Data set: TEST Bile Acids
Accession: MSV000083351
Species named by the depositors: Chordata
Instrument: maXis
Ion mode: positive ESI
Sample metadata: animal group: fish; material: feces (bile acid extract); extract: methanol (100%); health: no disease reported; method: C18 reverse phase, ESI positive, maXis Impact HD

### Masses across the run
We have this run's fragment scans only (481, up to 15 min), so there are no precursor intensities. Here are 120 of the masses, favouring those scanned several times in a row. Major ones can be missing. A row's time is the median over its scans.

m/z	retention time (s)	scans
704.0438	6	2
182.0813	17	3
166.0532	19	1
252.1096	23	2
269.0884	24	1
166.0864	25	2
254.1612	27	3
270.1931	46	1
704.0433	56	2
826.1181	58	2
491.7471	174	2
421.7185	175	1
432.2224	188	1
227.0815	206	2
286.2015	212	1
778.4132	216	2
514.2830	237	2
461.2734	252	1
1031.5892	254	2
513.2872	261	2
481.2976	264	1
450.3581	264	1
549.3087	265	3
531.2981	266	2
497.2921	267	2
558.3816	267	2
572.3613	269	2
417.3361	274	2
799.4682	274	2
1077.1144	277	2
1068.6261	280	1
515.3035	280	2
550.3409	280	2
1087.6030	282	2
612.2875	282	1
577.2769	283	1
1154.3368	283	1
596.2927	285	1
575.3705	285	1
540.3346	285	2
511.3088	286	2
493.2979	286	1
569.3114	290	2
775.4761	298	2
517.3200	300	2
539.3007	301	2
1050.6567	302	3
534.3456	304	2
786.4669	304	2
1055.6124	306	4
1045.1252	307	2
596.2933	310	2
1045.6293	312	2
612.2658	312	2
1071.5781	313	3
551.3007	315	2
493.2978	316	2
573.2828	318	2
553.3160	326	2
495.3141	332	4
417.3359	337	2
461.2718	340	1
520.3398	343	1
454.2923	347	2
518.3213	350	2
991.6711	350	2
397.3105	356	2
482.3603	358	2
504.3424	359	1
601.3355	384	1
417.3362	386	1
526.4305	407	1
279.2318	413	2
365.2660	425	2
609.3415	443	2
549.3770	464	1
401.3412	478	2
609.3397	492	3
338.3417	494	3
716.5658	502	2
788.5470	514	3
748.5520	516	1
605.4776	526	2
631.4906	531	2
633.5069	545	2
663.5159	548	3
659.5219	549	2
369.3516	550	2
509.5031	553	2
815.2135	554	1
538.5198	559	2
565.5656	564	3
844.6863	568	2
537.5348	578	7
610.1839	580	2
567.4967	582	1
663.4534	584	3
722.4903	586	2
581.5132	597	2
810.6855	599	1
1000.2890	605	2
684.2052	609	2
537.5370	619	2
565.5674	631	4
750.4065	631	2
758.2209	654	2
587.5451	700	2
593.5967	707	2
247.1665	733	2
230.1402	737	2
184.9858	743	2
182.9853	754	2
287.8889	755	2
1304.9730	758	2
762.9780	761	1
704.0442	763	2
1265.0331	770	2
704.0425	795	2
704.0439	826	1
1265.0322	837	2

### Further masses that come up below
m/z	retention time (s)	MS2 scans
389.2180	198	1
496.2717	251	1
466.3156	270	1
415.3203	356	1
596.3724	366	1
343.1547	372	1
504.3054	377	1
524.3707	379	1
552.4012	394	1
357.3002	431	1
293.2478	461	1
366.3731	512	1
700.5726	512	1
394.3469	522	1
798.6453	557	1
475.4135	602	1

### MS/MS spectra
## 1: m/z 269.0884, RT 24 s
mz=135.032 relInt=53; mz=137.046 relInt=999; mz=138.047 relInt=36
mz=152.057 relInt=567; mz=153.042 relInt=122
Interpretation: [M+H]+ of C10H12N4O5, probably Inosine, O=c1nc[nH]c2c1ncn2C1OC(CO)C(O)C1O.
Chance of each structure for C10H12N4O5 [M+H]+:
- Inosine, O=c1nc[nH]c2c1ncn2C1OC(CO)C(O)C1O: 0.80
- Allopurinol riboside, OCC1OC(n2ncc3c(O)ncnc32)C(O)C1O: 0.04
- other: 0.16
Peak formulas, by exact mass:
- 137.046 C5H5N4O+ from *n1cnc2c(=O)nc[nH]c21
- 152.057 C7H8N2O2+•
- 153.042 C7H7NO3+•

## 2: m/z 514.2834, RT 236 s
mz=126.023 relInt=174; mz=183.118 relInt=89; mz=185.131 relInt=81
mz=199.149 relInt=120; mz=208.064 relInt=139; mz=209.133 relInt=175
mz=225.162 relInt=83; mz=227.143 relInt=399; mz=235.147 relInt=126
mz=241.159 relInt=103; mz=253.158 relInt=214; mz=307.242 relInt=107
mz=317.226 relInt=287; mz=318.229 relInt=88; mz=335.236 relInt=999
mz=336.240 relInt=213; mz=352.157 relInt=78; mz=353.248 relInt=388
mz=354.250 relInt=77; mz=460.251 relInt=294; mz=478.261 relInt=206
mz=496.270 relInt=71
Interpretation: Tentatively 7-oxo-taurodeoxycholate, CC(CCC(=O)NCCS(=O)(=O)O)C1CCC2C3C(=O)CC4CC(O)CCC4(C)C3CC(O)C12C (C26H43NO7S, [M+H]+). Likely class: Steroids and steroid derivatives.
Chance of each structure for C26H43NO7S [M+H]+:
- 7-oxo-taurodeoxycholate, CC(CCC(=O)NCCS(=O)(=O)O)C1CCC2C3C(=O)CC4CC(O)CCC4(C)C3CC(O)C12C: 0.70
- other: 0.30
Peak formulas, by exact mass:
- 183.118 C14H15+
- 208.064 C7H14NO4S+
- 209.133 C16H17+
- 227.143 C16H19O+
- 235.147 C18H19+
- 241.159 C17H21O+
- 253.158 C18H21O+
- 307.242 C23H31+
- 317.226 C24H29+
- 335.236 C24H31O+
- 352.157 C18H26NO4S+ loss of C8H18O3
- 353.248 C24H33O2+
- 460.251 C26H38NO4S+ loss of 3 H2O
- 478.261 C26H40NO5S+ loss of 2 H2O

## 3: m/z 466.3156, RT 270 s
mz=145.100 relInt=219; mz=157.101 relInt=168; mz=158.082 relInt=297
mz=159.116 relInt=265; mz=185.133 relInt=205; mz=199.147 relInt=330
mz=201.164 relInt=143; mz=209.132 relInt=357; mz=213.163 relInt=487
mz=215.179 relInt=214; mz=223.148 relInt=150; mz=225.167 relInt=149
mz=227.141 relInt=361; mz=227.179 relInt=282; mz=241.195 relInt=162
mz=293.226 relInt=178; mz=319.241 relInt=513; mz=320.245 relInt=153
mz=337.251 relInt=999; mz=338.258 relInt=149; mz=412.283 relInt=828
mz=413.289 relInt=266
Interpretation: Formula C26H43NO6, ion [M+H]+. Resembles glycocholic acid (C1C(O)CCC2(C)C1CC(O)C1C2CC(O)C2(C)C(C(C)CCC(=O)NCC(=O)O)CCC12) but not peak for peak; possibly an isomer.
Peak formulas, by exact mass:
- 157.101 C12H13+
- 185.133 C14H17+
- 201.164 C15H21+
- 209.132 C16H17+
- 213.163 C16H21+
- 223.148 C17H19+
- 227.179 C17H23+
- 241.195 C18H25+
- 319.241 C24H31+
- 337.251 C24H33O+
- 412.283 C26H38NO3+ loss of 3 H2O

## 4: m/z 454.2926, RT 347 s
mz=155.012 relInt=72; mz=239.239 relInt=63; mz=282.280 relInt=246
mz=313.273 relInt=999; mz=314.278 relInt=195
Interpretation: LPE 16:0, C21H44NO7P, [M+H]+; lysophosphatidylethanolamine by its class-specific fragments.
Peak formulas, by exact mass:
- 282.280 C18H36NO+ loss of C3H9O6P
- 313.273 C19H37O3+ loss of C2H8NO4P

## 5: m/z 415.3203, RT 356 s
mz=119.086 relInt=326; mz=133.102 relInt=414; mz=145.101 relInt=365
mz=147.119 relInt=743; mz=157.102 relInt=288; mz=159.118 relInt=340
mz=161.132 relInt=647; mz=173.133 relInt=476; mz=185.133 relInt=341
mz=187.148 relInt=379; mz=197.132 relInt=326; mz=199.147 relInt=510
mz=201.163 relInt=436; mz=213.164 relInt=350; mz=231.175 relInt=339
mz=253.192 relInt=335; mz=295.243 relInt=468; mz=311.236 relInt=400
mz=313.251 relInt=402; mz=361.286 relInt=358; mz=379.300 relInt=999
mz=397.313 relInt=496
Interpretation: [M+H-2H2O]+ of C27H46O5; a weak lead is trihydroxycholestanoic acid, CC(CCCC(C)C1CCC2C3C(O)CC4CC(O)CCC4(C)C3CC(O)C12C)C(=O)O or something close to it.
Peak formulas, by exact mass:
- 119.086 C9H11+
- 133.102 C10H13+
- 145.101 C11H13+
- 157.102 C12H13+
- 159.118 C12H15+
- 161.132 C12H17+
- 173.133 C13H17+
- 185.133 C14H17+
- 187.148 C14H19+
- 197.132 C15H17+
- 201.163 C15H21+
- 213.164 C16H21+
- 231.175 C16H23O+ loss of C11H20O2
- 295.243 C22H31+ loss of C5H12O3
- 311.236 C22H31O+ loss of C5H12O2
- 379.300 C27H39O+ loss of 2 H2O

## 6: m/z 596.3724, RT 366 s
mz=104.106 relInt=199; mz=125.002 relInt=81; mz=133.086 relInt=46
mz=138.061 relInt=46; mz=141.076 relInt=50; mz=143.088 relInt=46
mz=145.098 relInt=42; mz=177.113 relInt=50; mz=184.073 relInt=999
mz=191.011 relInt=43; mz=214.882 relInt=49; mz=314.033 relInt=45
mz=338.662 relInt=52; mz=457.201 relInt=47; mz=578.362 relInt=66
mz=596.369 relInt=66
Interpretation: Lipid: LPC 24:6 (C32H54NO7P, [M+H]+).
Peak formulas, by exact mass:
- 184.073 C5H15NO4P+
- 578.362 C32H53NO6P+ loss of H2O
- 596.369 C32H55NO7P+ (precursor)

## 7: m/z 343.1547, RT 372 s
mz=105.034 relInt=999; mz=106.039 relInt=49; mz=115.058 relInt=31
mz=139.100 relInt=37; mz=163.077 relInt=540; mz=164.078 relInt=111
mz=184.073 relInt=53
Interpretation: [M+H]+ of C20H22O5; probably Di(propylene glycol) dibenzoate, CC(COCC(C)OC(=O)c1ccccc1)OC(=O)c1ccccc1 or a near isomer. A better scan would help confirm this.
Chance of each structure for C20H22O5 [M+H]+:
- Di(propylene glycol) dibenzoate, CC(COCC(C)OC(=O)c1ccccc1)OC(=O)c1ccccc1: 0.42
- 3-(3-benzoyloxypropoxy)propyl benzoate, O=C(OCCCOCCCOC(=O)c1ccccc1)c1ccccc1: 0.10
- 2-(2-benzoyloxypropoxy)propyl benzoate, CC(COC(=O)c1ccccc1)OCC(C)OC(=O)c1ccccc1: 0.09
- 3-(2-benzoyloxypropoxy)propyl benzoate, CC(COCCCOC(=O)c1ccccc1)OC(=O)c1ccccc1: 0.08
- other: 0.31
Peak formulas, by exact mass:
- 105.034 C7H5O+

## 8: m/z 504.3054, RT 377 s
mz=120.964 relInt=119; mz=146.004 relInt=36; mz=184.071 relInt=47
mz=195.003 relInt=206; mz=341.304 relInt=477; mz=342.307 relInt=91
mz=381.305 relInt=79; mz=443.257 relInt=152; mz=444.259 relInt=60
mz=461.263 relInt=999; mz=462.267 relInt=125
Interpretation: [M+Na]+ of LPE 18:0, C23H48NO7P; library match, given at the level the spectrum supports.
Peak formulas, by exact mass:
- 195.003 C3H9NaO6P+
- 341.304 C21H41O3+ loss of C2H7NNaO4P
- 461.263 C21H43NaO7P+ loss of C2H5N

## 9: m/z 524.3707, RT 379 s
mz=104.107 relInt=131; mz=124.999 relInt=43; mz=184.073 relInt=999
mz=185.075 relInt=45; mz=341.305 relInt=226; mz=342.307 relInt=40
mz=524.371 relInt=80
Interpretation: LPC 18:0, C26H54NO7P, [M+H]+; lysophosphatidylcholine by its class-specific fragments. Branching and the place of the chain on the backbone are not determined.
Peak formulas, by exact mass:
- 104.107 C5H14NO+
- 124.999 C2H6O4P+
- 184.073 C5H15NO4P+
- 341.305 C21H41O3+ loss of C5H14NO4P
- 524.371 C26H55NO7P+ (precursor)

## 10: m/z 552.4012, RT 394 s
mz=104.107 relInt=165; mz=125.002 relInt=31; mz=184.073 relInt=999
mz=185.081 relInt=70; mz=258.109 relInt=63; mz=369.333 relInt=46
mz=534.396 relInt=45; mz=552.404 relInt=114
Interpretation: [M+H]+ of LPC 20:0, C28H58NO7P (rule-based lipid annotation).
Peak formulas, by exact mass:
- 104.107 C5H14NO+
- 184.073 C5H15NO4P+
- 185.081 C9H13O4+
- 552.404 C28H59NO7P+ (precursor)

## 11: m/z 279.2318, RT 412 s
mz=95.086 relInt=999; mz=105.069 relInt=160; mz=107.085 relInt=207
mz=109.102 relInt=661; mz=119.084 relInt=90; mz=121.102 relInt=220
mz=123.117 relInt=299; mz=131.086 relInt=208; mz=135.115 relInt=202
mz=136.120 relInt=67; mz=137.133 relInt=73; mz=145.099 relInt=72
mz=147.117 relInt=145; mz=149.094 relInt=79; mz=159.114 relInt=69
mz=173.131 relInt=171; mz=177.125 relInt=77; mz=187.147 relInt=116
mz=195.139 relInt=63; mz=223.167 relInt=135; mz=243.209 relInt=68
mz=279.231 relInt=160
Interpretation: Tentatively the lipid FA 18:3 (C18H30O2, [M+H]+).
Peak formulas, by exact mass:
- 95.086 C7H11+ loss of C11H20O2
- 105.069 C8H9+ loss of C10H22O2
- 107.085 C8H11+ loss of C10H20O2
- 109.102 C8H13+ loss of C10H18O2
- 121.102 C9H13+ loss of C9H18O2
- 123.117 C9H15+ loss of C9H16O2
- 131.086 C10H11+
- 137.133 C10H17+ loss of C8H14O2
- 147.117 C11H15+ loss of C7H16O2
- 279.231 C18H31O2+ (precursor)

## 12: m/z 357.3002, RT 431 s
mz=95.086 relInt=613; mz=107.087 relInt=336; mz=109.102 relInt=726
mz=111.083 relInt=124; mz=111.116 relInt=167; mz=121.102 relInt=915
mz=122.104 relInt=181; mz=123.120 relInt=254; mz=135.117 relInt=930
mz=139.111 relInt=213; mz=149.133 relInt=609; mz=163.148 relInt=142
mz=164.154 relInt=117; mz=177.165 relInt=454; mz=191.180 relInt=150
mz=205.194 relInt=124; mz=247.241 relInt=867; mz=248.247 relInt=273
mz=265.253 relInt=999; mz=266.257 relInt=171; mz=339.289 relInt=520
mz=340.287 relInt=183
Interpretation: Level 3: C21H40O4 | [M+H]+ | MG 18:1 or isomer.
Peak formulas, by exact mass:
- 95.086 C7H11+
- 109.102 C8H13+
- 111.116 C8H15+
- 121.102 C9H13+
- 135.117 C10H15+
- 139.111 C9H15O+
- 149.133 C11H17+
- 163.148 C12H19+
- 191.180 C14H23+
- 247.241 C18H31+
- 265.253 C18H33O+ loss of C3H8O3
- 339.289 C21H39O3+ loss of H2O

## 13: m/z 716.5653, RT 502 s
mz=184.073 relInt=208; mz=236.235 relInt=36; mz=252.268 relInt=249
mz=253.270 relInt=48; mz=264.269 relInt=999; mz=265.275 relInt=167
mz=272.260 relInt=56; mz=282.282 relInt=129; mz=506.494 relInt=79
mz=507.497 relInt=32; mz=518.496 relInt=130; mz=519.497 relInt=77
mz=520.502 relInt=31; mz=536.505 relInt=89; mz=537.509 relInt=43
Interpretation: Tentatively the lipid HexCer 34:1;O3 (C40H77NO9, [M+H]+). A better scan would help confirm this.
Peak formulas, by exact mass:
- 252.268 C17H34N+
- 264.269 C18H34N+
- 506.494 C33H64NO2+
- 536.505 C34H66NO3+ loss of C6H12O6

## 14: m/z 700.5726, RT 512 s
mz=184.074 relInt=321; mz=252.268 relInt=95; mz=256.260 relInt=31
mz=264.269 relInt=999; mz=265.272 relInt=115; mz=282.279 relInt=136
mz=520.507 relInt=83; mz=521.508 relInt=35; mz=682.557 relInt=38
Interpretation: HexCer 18:1;O2/16:0, C40H77NO8, [M+H]+; hexosylceramide by its class-specific fragments.
Peak formulas, by exact mass:
- 252.268 C17H34N+
- 264.269 C18H34N+
- 282.279 C18H36NO+
- 520.507 C34H66NO2+ loss of C6H12O6

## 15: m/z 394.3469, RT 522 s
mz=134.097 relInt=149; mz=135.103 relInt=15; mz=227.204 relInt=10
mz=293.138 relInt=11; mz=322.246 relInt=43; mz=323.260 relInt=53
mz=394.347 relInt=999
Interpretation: [M+H]+ of C28H43N, probably DODPA, CC(C)(C)CC(C)(C)c1ccc(Nc2ccc(C(C)(C)CC(C)(C)C)cc2)cc1. A better scan would help confirm this.
Chance of each structure for C28H43N [M+H]+:
- DODPA, CC(C)(C)CC(C)(C)c1ccc(Nc2ccc(C(C)(C)CC(C)(C)C)cc2)cc1: 0.72
- CCC(C)CC(C)(C)c1ccc(Nc2ccc(C(C)(C)CC(C)(C)C)cc2)cc1: 0.08
- CC(C)CCC(C)(C)c1ccc(Nc2ccc(C(C)(C)CC(C)(C)C)cc2)cc1: 0.03
- other: 0.17
Peak formulas, by exact mass:
- 134.097 C9H12N+
- 323.260 C23H33N+•
- 394.347 C28H44N+ (precursor)

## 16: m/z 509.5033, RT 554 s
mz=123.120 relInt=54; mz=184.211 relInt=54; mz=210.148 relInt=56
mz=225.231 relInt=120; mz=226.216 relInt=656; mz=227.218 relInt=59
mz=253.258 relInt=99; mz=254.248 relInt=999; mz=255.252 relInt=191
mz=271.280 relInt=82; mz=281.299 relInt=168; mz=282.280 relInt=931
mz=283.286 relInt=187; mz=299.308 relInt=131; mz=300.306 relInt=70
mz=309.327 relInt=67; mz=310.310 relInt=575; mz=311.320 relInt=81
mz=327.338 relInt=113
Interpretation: [M+H]+ of C32H64N2O2; a weak lead is N-[2-(tetradecanoylamino)ethyl]hexadecanamide, CCCCCCCCCCCCCCCC(=O)NCCNC(=O)CCCCCCCCCCCCC or something close to it. Likely class: Fatty Acyls.
Peak formulas, by exact mass:
- 210.148 C12H20NO2+
- 226.216 C14H28NO+
- 254.248 C16H32NO+
- 282.280 C18H36NO+
- 309.327 C20H41N2+
- 310.310 C20H40NO+ loss of C12H25NO
- 327.338 C20H43N2O+ loss of C12H22O

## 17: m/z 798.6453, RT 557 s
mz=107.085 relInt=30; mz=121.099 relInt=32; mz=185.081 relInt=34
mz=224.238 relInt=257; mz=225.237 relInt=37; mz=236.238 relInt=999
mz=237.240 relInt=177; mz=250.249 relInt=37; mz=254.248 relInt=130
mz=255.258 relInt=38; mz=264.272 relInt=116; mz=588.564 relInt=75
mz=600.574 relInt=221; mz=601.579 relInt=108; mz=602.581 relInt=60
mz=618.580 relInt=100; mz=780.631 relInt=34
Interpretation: Tentatively the lipid HexCer 40:2;O3 (C46H87NO9, [M+H]+).
Peak formulas, by exact mass:
- 236.238 C16H30N+
- 254.248 C16H32NO+
- 600.574 C40H74NO2+ loss of C6H14O7
- 618.580 C40H76NO3+ loss of C6H12O6

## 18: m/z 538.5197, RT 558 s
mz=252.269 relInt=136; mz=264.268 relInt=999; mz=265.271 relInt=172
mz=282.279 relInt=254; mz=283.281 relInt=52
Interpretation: [M+H]+ of Cer 18:1;O2/16:0, C34H67NO3 (rule-based lipid annotation). Double-bond positions are not determined.
Peak formulas, by exact mass:
- 252.269 C17H34N+
- 264.268 C18H34N+
- 282.279 C18H36NO+

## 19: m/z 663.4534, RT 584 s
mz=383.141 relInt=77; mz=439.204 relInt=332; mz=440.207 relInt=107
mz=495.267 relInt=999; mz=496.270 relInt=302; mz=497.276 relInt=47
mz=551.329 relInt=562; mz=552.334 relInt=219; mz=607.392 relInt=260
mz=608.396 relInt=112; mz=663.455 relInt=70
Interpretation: Neutral formula C42H63O4P ([M+H]+); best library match Tris(2,4-di-tert-butylphenyl)phosphate, SMILES CC(C)(C)c1ccc(OP(=O)(Oc2ccc(C(C)(C)C)cc2C(C)(C)C)Oc2ccc(C(C)(C)C)cc2C(C)(C)C)c(C(C)(C)C)c1.
Peak formulas, by exact mass:
- 383.141 C22H24O4P+
- 439.204 C26H32O4P+
- 495.267 C30H40O4P+ loss of C12H24
- 551.329 C34H48O4P+ loss of C8H16
- 607.392 C38H56O4P+ loss of C4H8
- 663.455 C42H64O4P+ (precursor)

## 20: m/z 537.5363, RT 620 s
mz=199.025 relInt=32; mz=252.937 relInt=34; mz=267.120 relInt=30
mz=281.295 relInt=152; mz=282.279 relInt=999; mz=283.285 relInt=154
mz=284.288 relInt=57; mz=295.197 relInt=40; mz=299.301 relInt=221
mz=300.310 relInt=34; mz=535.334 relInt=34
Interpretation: [M+H]+ of C34H68N2O2; a weak lead is N-[2-(hexadecanoylamino)ethyl]hexadecanamide, CCCCCCCCCCCCCCCC(=O)NCCNC(=O)CCCCCCCCCCCCCCC or something close to it. Likely class: Fatty Acyls. A better scan would help confirm this.
Peak formulas, by exact mass:
- 281.295 C18H37N2+
- 282.279 C18H36NO+

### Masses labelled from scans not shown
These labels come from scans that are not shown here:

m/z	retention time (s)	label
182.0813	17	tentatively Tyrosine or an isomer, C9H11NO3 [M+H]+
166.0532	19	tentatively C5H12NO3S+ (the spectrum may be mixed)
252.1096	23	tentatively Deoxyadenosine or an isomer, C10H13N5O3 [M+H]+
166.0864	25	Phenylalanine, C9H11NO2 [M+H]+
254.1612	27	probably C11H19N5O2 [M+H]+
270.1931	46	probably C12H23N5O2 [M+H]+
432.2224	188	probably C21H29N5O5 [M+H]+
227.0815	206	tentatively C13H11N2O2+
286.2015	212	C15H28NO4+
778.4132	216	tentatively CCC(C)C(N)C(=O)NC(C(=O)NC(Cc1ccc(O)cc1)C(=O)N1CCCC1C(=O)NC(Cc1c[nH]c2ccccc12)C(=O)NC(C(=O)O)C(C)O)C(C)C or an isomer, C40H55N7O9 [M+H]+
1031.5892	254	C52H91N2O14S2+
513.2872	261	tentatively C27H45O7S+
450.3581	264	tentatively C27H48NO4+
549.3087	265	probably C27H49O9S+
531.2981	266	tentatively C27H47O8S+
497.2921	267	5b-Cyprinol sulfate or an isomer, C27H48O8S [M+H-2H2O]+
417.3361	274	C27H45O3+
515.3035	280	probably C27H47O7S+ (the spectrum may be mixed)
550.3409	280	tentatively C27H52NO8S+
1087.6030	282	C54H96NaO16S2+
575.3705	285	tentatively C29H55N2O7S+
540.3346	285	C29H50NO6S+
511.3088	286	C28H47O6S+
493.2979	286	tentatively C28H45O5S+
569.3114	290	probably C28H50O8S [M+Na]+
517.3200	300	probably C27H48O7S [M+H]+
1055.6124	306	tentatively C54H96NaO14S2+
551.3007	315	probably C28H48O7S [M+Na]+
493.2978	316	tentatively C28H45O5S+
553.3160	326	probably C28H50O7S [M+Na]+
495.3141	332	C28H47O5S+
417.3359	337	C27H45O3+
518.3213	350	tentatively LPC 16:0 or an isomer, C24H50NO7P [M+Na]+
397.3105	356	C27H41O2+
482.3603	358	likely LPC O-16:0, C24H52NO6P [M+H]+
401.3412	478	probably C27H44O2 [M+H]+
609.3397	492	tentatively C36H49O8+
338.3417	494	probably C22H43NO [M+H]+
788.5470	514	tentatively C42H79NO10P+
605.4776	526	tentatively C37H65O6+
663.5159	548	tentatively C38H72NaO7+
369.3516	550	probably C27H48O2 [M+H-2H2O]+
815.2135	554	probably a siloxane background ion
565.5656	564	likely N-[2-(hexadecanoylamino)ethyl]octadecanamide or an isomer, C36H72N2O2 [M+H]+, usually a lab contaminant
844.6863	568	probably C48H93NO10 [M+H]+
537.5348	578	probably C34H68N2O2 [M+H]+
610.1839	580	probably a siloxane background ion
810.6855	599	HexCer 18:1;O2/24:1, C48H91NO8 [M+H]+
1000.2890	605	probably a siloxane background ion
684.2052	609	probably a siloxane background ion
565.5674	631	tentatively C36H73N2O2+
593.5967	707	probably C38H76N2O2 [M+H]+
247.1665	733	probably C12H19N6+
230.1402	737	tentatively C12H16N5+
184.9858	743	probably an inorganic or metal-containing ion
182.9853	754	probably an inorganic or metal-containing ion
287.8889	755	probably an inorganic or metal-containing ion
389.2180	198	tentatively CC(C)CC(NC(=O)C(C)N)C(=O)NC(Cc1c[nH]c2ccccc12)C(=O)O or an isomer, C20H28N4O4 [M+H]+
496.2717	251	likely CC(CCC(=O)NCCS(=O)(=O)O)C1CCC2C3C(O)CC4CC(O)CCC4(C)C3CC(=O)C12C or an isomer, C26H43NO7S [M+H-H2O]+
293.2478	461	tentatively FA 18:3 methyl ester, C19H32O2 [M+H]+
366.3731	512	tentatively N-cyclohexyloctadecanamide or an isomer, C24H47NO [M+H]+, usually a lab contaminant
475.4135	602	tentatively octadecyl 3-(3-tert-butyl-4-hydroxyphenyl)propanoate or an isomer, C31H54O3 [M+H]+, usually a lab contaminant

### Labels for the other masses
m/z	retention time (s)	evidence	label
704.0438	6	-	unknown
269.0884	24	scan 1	likely Inosine, C10H12N4O5 [M+H]+
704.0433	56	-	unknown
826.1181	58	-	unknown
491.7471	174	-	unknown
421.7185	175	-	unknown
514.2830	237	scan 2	tentatively 7-oxo-taurodeoxycholate, C26H43NO7S [M+H]+
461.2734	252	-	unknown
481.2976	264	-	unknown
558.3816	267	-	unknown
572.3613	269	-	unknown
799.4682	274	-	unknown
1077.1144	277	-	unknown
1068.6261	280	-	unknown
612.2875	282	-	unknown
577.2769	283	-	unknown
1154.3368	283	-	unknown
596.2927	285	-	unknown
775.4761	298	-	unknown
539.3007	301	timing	probably [M+Na]+ of the molecule that gives 517.3200 (C27H48O7S)
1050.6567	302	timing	probably [2M+NH4]+ of the molecule that gives 517.3200 (C27H48O7S)
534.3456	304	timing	probably [M+NH4]+ of the molecule that gives 517.3200 (C27H48O7S)
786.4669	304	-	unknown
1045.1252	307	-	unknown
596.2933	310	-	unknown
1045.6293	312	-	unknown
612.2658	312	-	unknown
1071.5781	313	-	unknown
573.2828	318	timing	probably [M+2Na-H]+ of the molecule that gives 551.3007 (C28H48O7S)
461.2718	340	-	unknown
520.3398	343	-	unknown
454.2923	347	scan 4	LPE 16:0, C21H44NO7P [M+H]+
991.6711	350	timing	probably [2M+H]+ of the molecule that gives 518.3213 (tentatively LPC 16:0 or an isomer)
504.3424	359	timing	probably [M+Na]+ of the molecule that gives 482.3603 (likely LPC O-16:0)
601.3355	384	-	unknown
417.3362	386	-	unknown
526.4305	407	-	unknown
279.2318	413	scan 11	tentatively FA 18:3, C18H30O2 [M+H]+
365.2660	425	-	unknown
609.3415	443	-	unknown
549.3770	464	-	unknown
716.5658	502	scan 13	tentatively HexCer 34:1;O3, C40H77NO9 [M+H]+
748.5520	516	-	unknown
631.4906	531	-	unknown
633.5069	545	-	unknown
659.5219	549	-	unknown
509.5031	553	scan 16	tentatively N-[2-(tetradecanoylamino)ethyl]hexadecanamide or an isomer, C32H64N2O2 [M+H]+, usually a lab contaminant
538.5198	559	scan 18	Cer 18:1;O2/16:0, C34H67NO3 [M+H]+
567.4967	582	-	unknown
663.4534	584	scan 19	putatively Tris(2,4-di-tert-butylphenyl)phosphate, C42H63O4P [M+H]+, usually a lab contaminant
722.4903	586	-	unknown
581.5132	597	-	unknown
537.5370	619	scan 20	tentatively N-[2-(hexadecanoylamino)ethyl]hexadecanamide or an isomer, C34H68N2O2 [M+H]+, usually a lab contaminant
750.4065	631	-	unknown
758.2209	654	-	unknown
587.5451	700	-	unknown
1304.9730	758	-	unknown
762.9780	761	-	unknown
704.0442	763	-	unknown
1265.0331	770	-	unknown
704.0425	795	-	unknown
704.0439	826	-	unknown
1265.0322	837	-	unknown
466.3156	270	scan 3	tentatively glycocholic acid or an isomer, C26H43NO6 [M+H]+
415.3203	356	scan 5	tentatively trihydroxycholestanoic acid or an isomer, C27H46O5 [M+H-2H2O]+
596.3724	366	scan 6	LPC 24:6, C32H54NO7P [M+H]+
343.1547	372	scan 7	likely Di(propylene glycol) dibenzoate or an isomer, C20H22O5 [M+H]+, usually a lab contaminant
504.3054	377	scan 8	putatively LPE 18:0, C23H48NO7P [M+Na]+
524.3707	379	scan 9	LPC 18:0, C26H54NO7P [M+H]+
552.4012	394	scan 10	LPC 20:0, C28H58NO7P [M+H]+
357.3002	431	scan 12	tentatively MG 18:1 or an isomer, C21H40O4 [M+H]+
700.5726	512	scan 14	HexCer 18:1;O2/16:0, C40H77NO8 [M+H]+
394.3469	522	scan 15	likely DODPA, C28H43N [M+H]+, usually a lab contaminant
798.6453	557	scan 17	tentatively HexCer 40:2;O3, C46H87NO9 [M+H]+

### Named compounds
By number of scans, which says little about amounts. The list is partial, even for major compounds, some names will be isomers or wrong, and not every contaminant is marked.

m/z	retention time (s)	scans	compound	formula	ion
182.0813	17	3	tentatively Tyrosine or an isomer	C9H11NO3	[M+H]+
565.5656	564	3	likely N-[2-(hexadecanoylamino)ethyl]octadecanamide or an isomer, usually a lab contaminant	C36H72N2O2	[M+H]+
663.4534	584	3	putatively Tris(2,4-di-tert-butylphenyl)phosphate, usually a lab contaminant	C42H63O4P	[M+H]+
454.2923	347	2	LPE 16:0	C21H44NO7P	[M+H]+
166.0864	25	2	Phenylalanine	C9H11NO2	[M+H]+
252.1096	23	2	tentatively Deoxyadenosine or an isomer	C10H13N5O3	[M+H]+
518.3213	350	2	tentatively LPC 16:0 or an isomer	C24H50NO7P	[M+Na]+
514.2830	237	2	tentatively 7-oxo-taurodeoxycholate	C26H43NO7S	[M+H]+
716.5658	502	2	tentatively HexCer 34:1;O3	C40H77NO9	[M+H]+
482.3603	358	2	likely LPC O-16:0	C24H52NO6P	[M+H]+
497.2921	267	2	5b-Cyprinol sulfate or an isomer	C27H48O8S	[M+H-2H2O]+
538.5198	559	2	Cer 18:1;O2/16:0	C34H67NO3	[M+H]+
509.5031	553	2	tentatively N-[2-(tetradecanoylamino)ethyl]hexadecanamide or an isomer, usually a lab contaminant	C32H64N2O2	[M+H]+
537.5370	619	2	tentatively N-[2-(hexadecanoylamino)ethyl]hexadecanamide or an isomer, usually a lab contaminant	C34H68N2O2	[M+H]+
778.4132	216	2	tentatively CCC(C)C(N)C(=O)NC(C(=O)NC(Cc1ccc(O)cc1)C(=O)N1CCCC1C(=O)NC(Cc1c[nH]c2ccccc12)C(=O)NC(C(=O)O)C(C)O)C(C)C or an isomer	C40H55N7O9	[M+H]+
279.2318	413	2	tentatively FA 18:3	C18H30O2	[M+H]+
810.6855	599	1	HexCer 18:1;O2/24:1	C48H91NO8	[M+H]+
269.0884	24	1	likely Inosine	C10H12N4O5	[M+H]+
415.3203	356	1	tentatively trihydroxycholestanoic acid or an isomer	C27H46O5	[M+H-2H2O]+
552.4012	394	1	LPC 20:0	C28H58NO7P	[M+H]+
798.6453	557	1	tentatively HexCer 40:2;O3	C46H87NO9	[M+H]+
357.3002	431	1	tentatively MG 18:1 or an isomer	C21H40O4	[M+H]+
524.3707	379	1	LPC 18:0	C26H54NO7P	[M+H]+
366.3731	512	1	tentatively N-cyclohexyloctadecanamide or an isomer, usually a lab contaminant	C24H47NO	[M+H]+
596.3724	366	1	LPC 24:6	C32H54NO7P	[M+H]+
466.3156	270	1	tentatively glycocholic acid or an isomer	C26H43NO6	[M+H]+
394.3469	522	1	likely DODPA, usually a lab contaminant	C28H43N	[M+H]+
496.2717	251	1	likely CC(CCC(=O)NCCS(=O)(=O)O)C1CCC2C3C(O)CC4CC(O)CCC4(C)C3CC(=O)C12C or an isomer	C26H43NO7S	[M+H-H2O]+
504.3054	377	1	putatively LPE 18:0	C23H48NO7P	[M+Na]+
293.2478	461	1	tentatively FA 18:3 methyl ester	C19H32O2	[M+H]+
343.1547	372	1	likely Di(propylene glycol) dibenzoate or an isomer, usually a lab contaminant	C20H22O5	[M+H]+
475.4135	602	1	tentatively octadecyl 3-(3-tert-butyl-4-hydroxyphenyl)propanoate or an isomer, usually a lab contaminant	C31H54O3	[M+H]+
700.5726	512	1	HexCer 18:1;O2/16:0	C40H77NO8	[M+H]+
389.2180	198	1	tentatively CC(C)CC(NC(=O)C(C)N)C(=O)NC(Cc1c[nH]c2ccccc12)C(=O)O or an isomer	C20H28N4O4	[M+H]+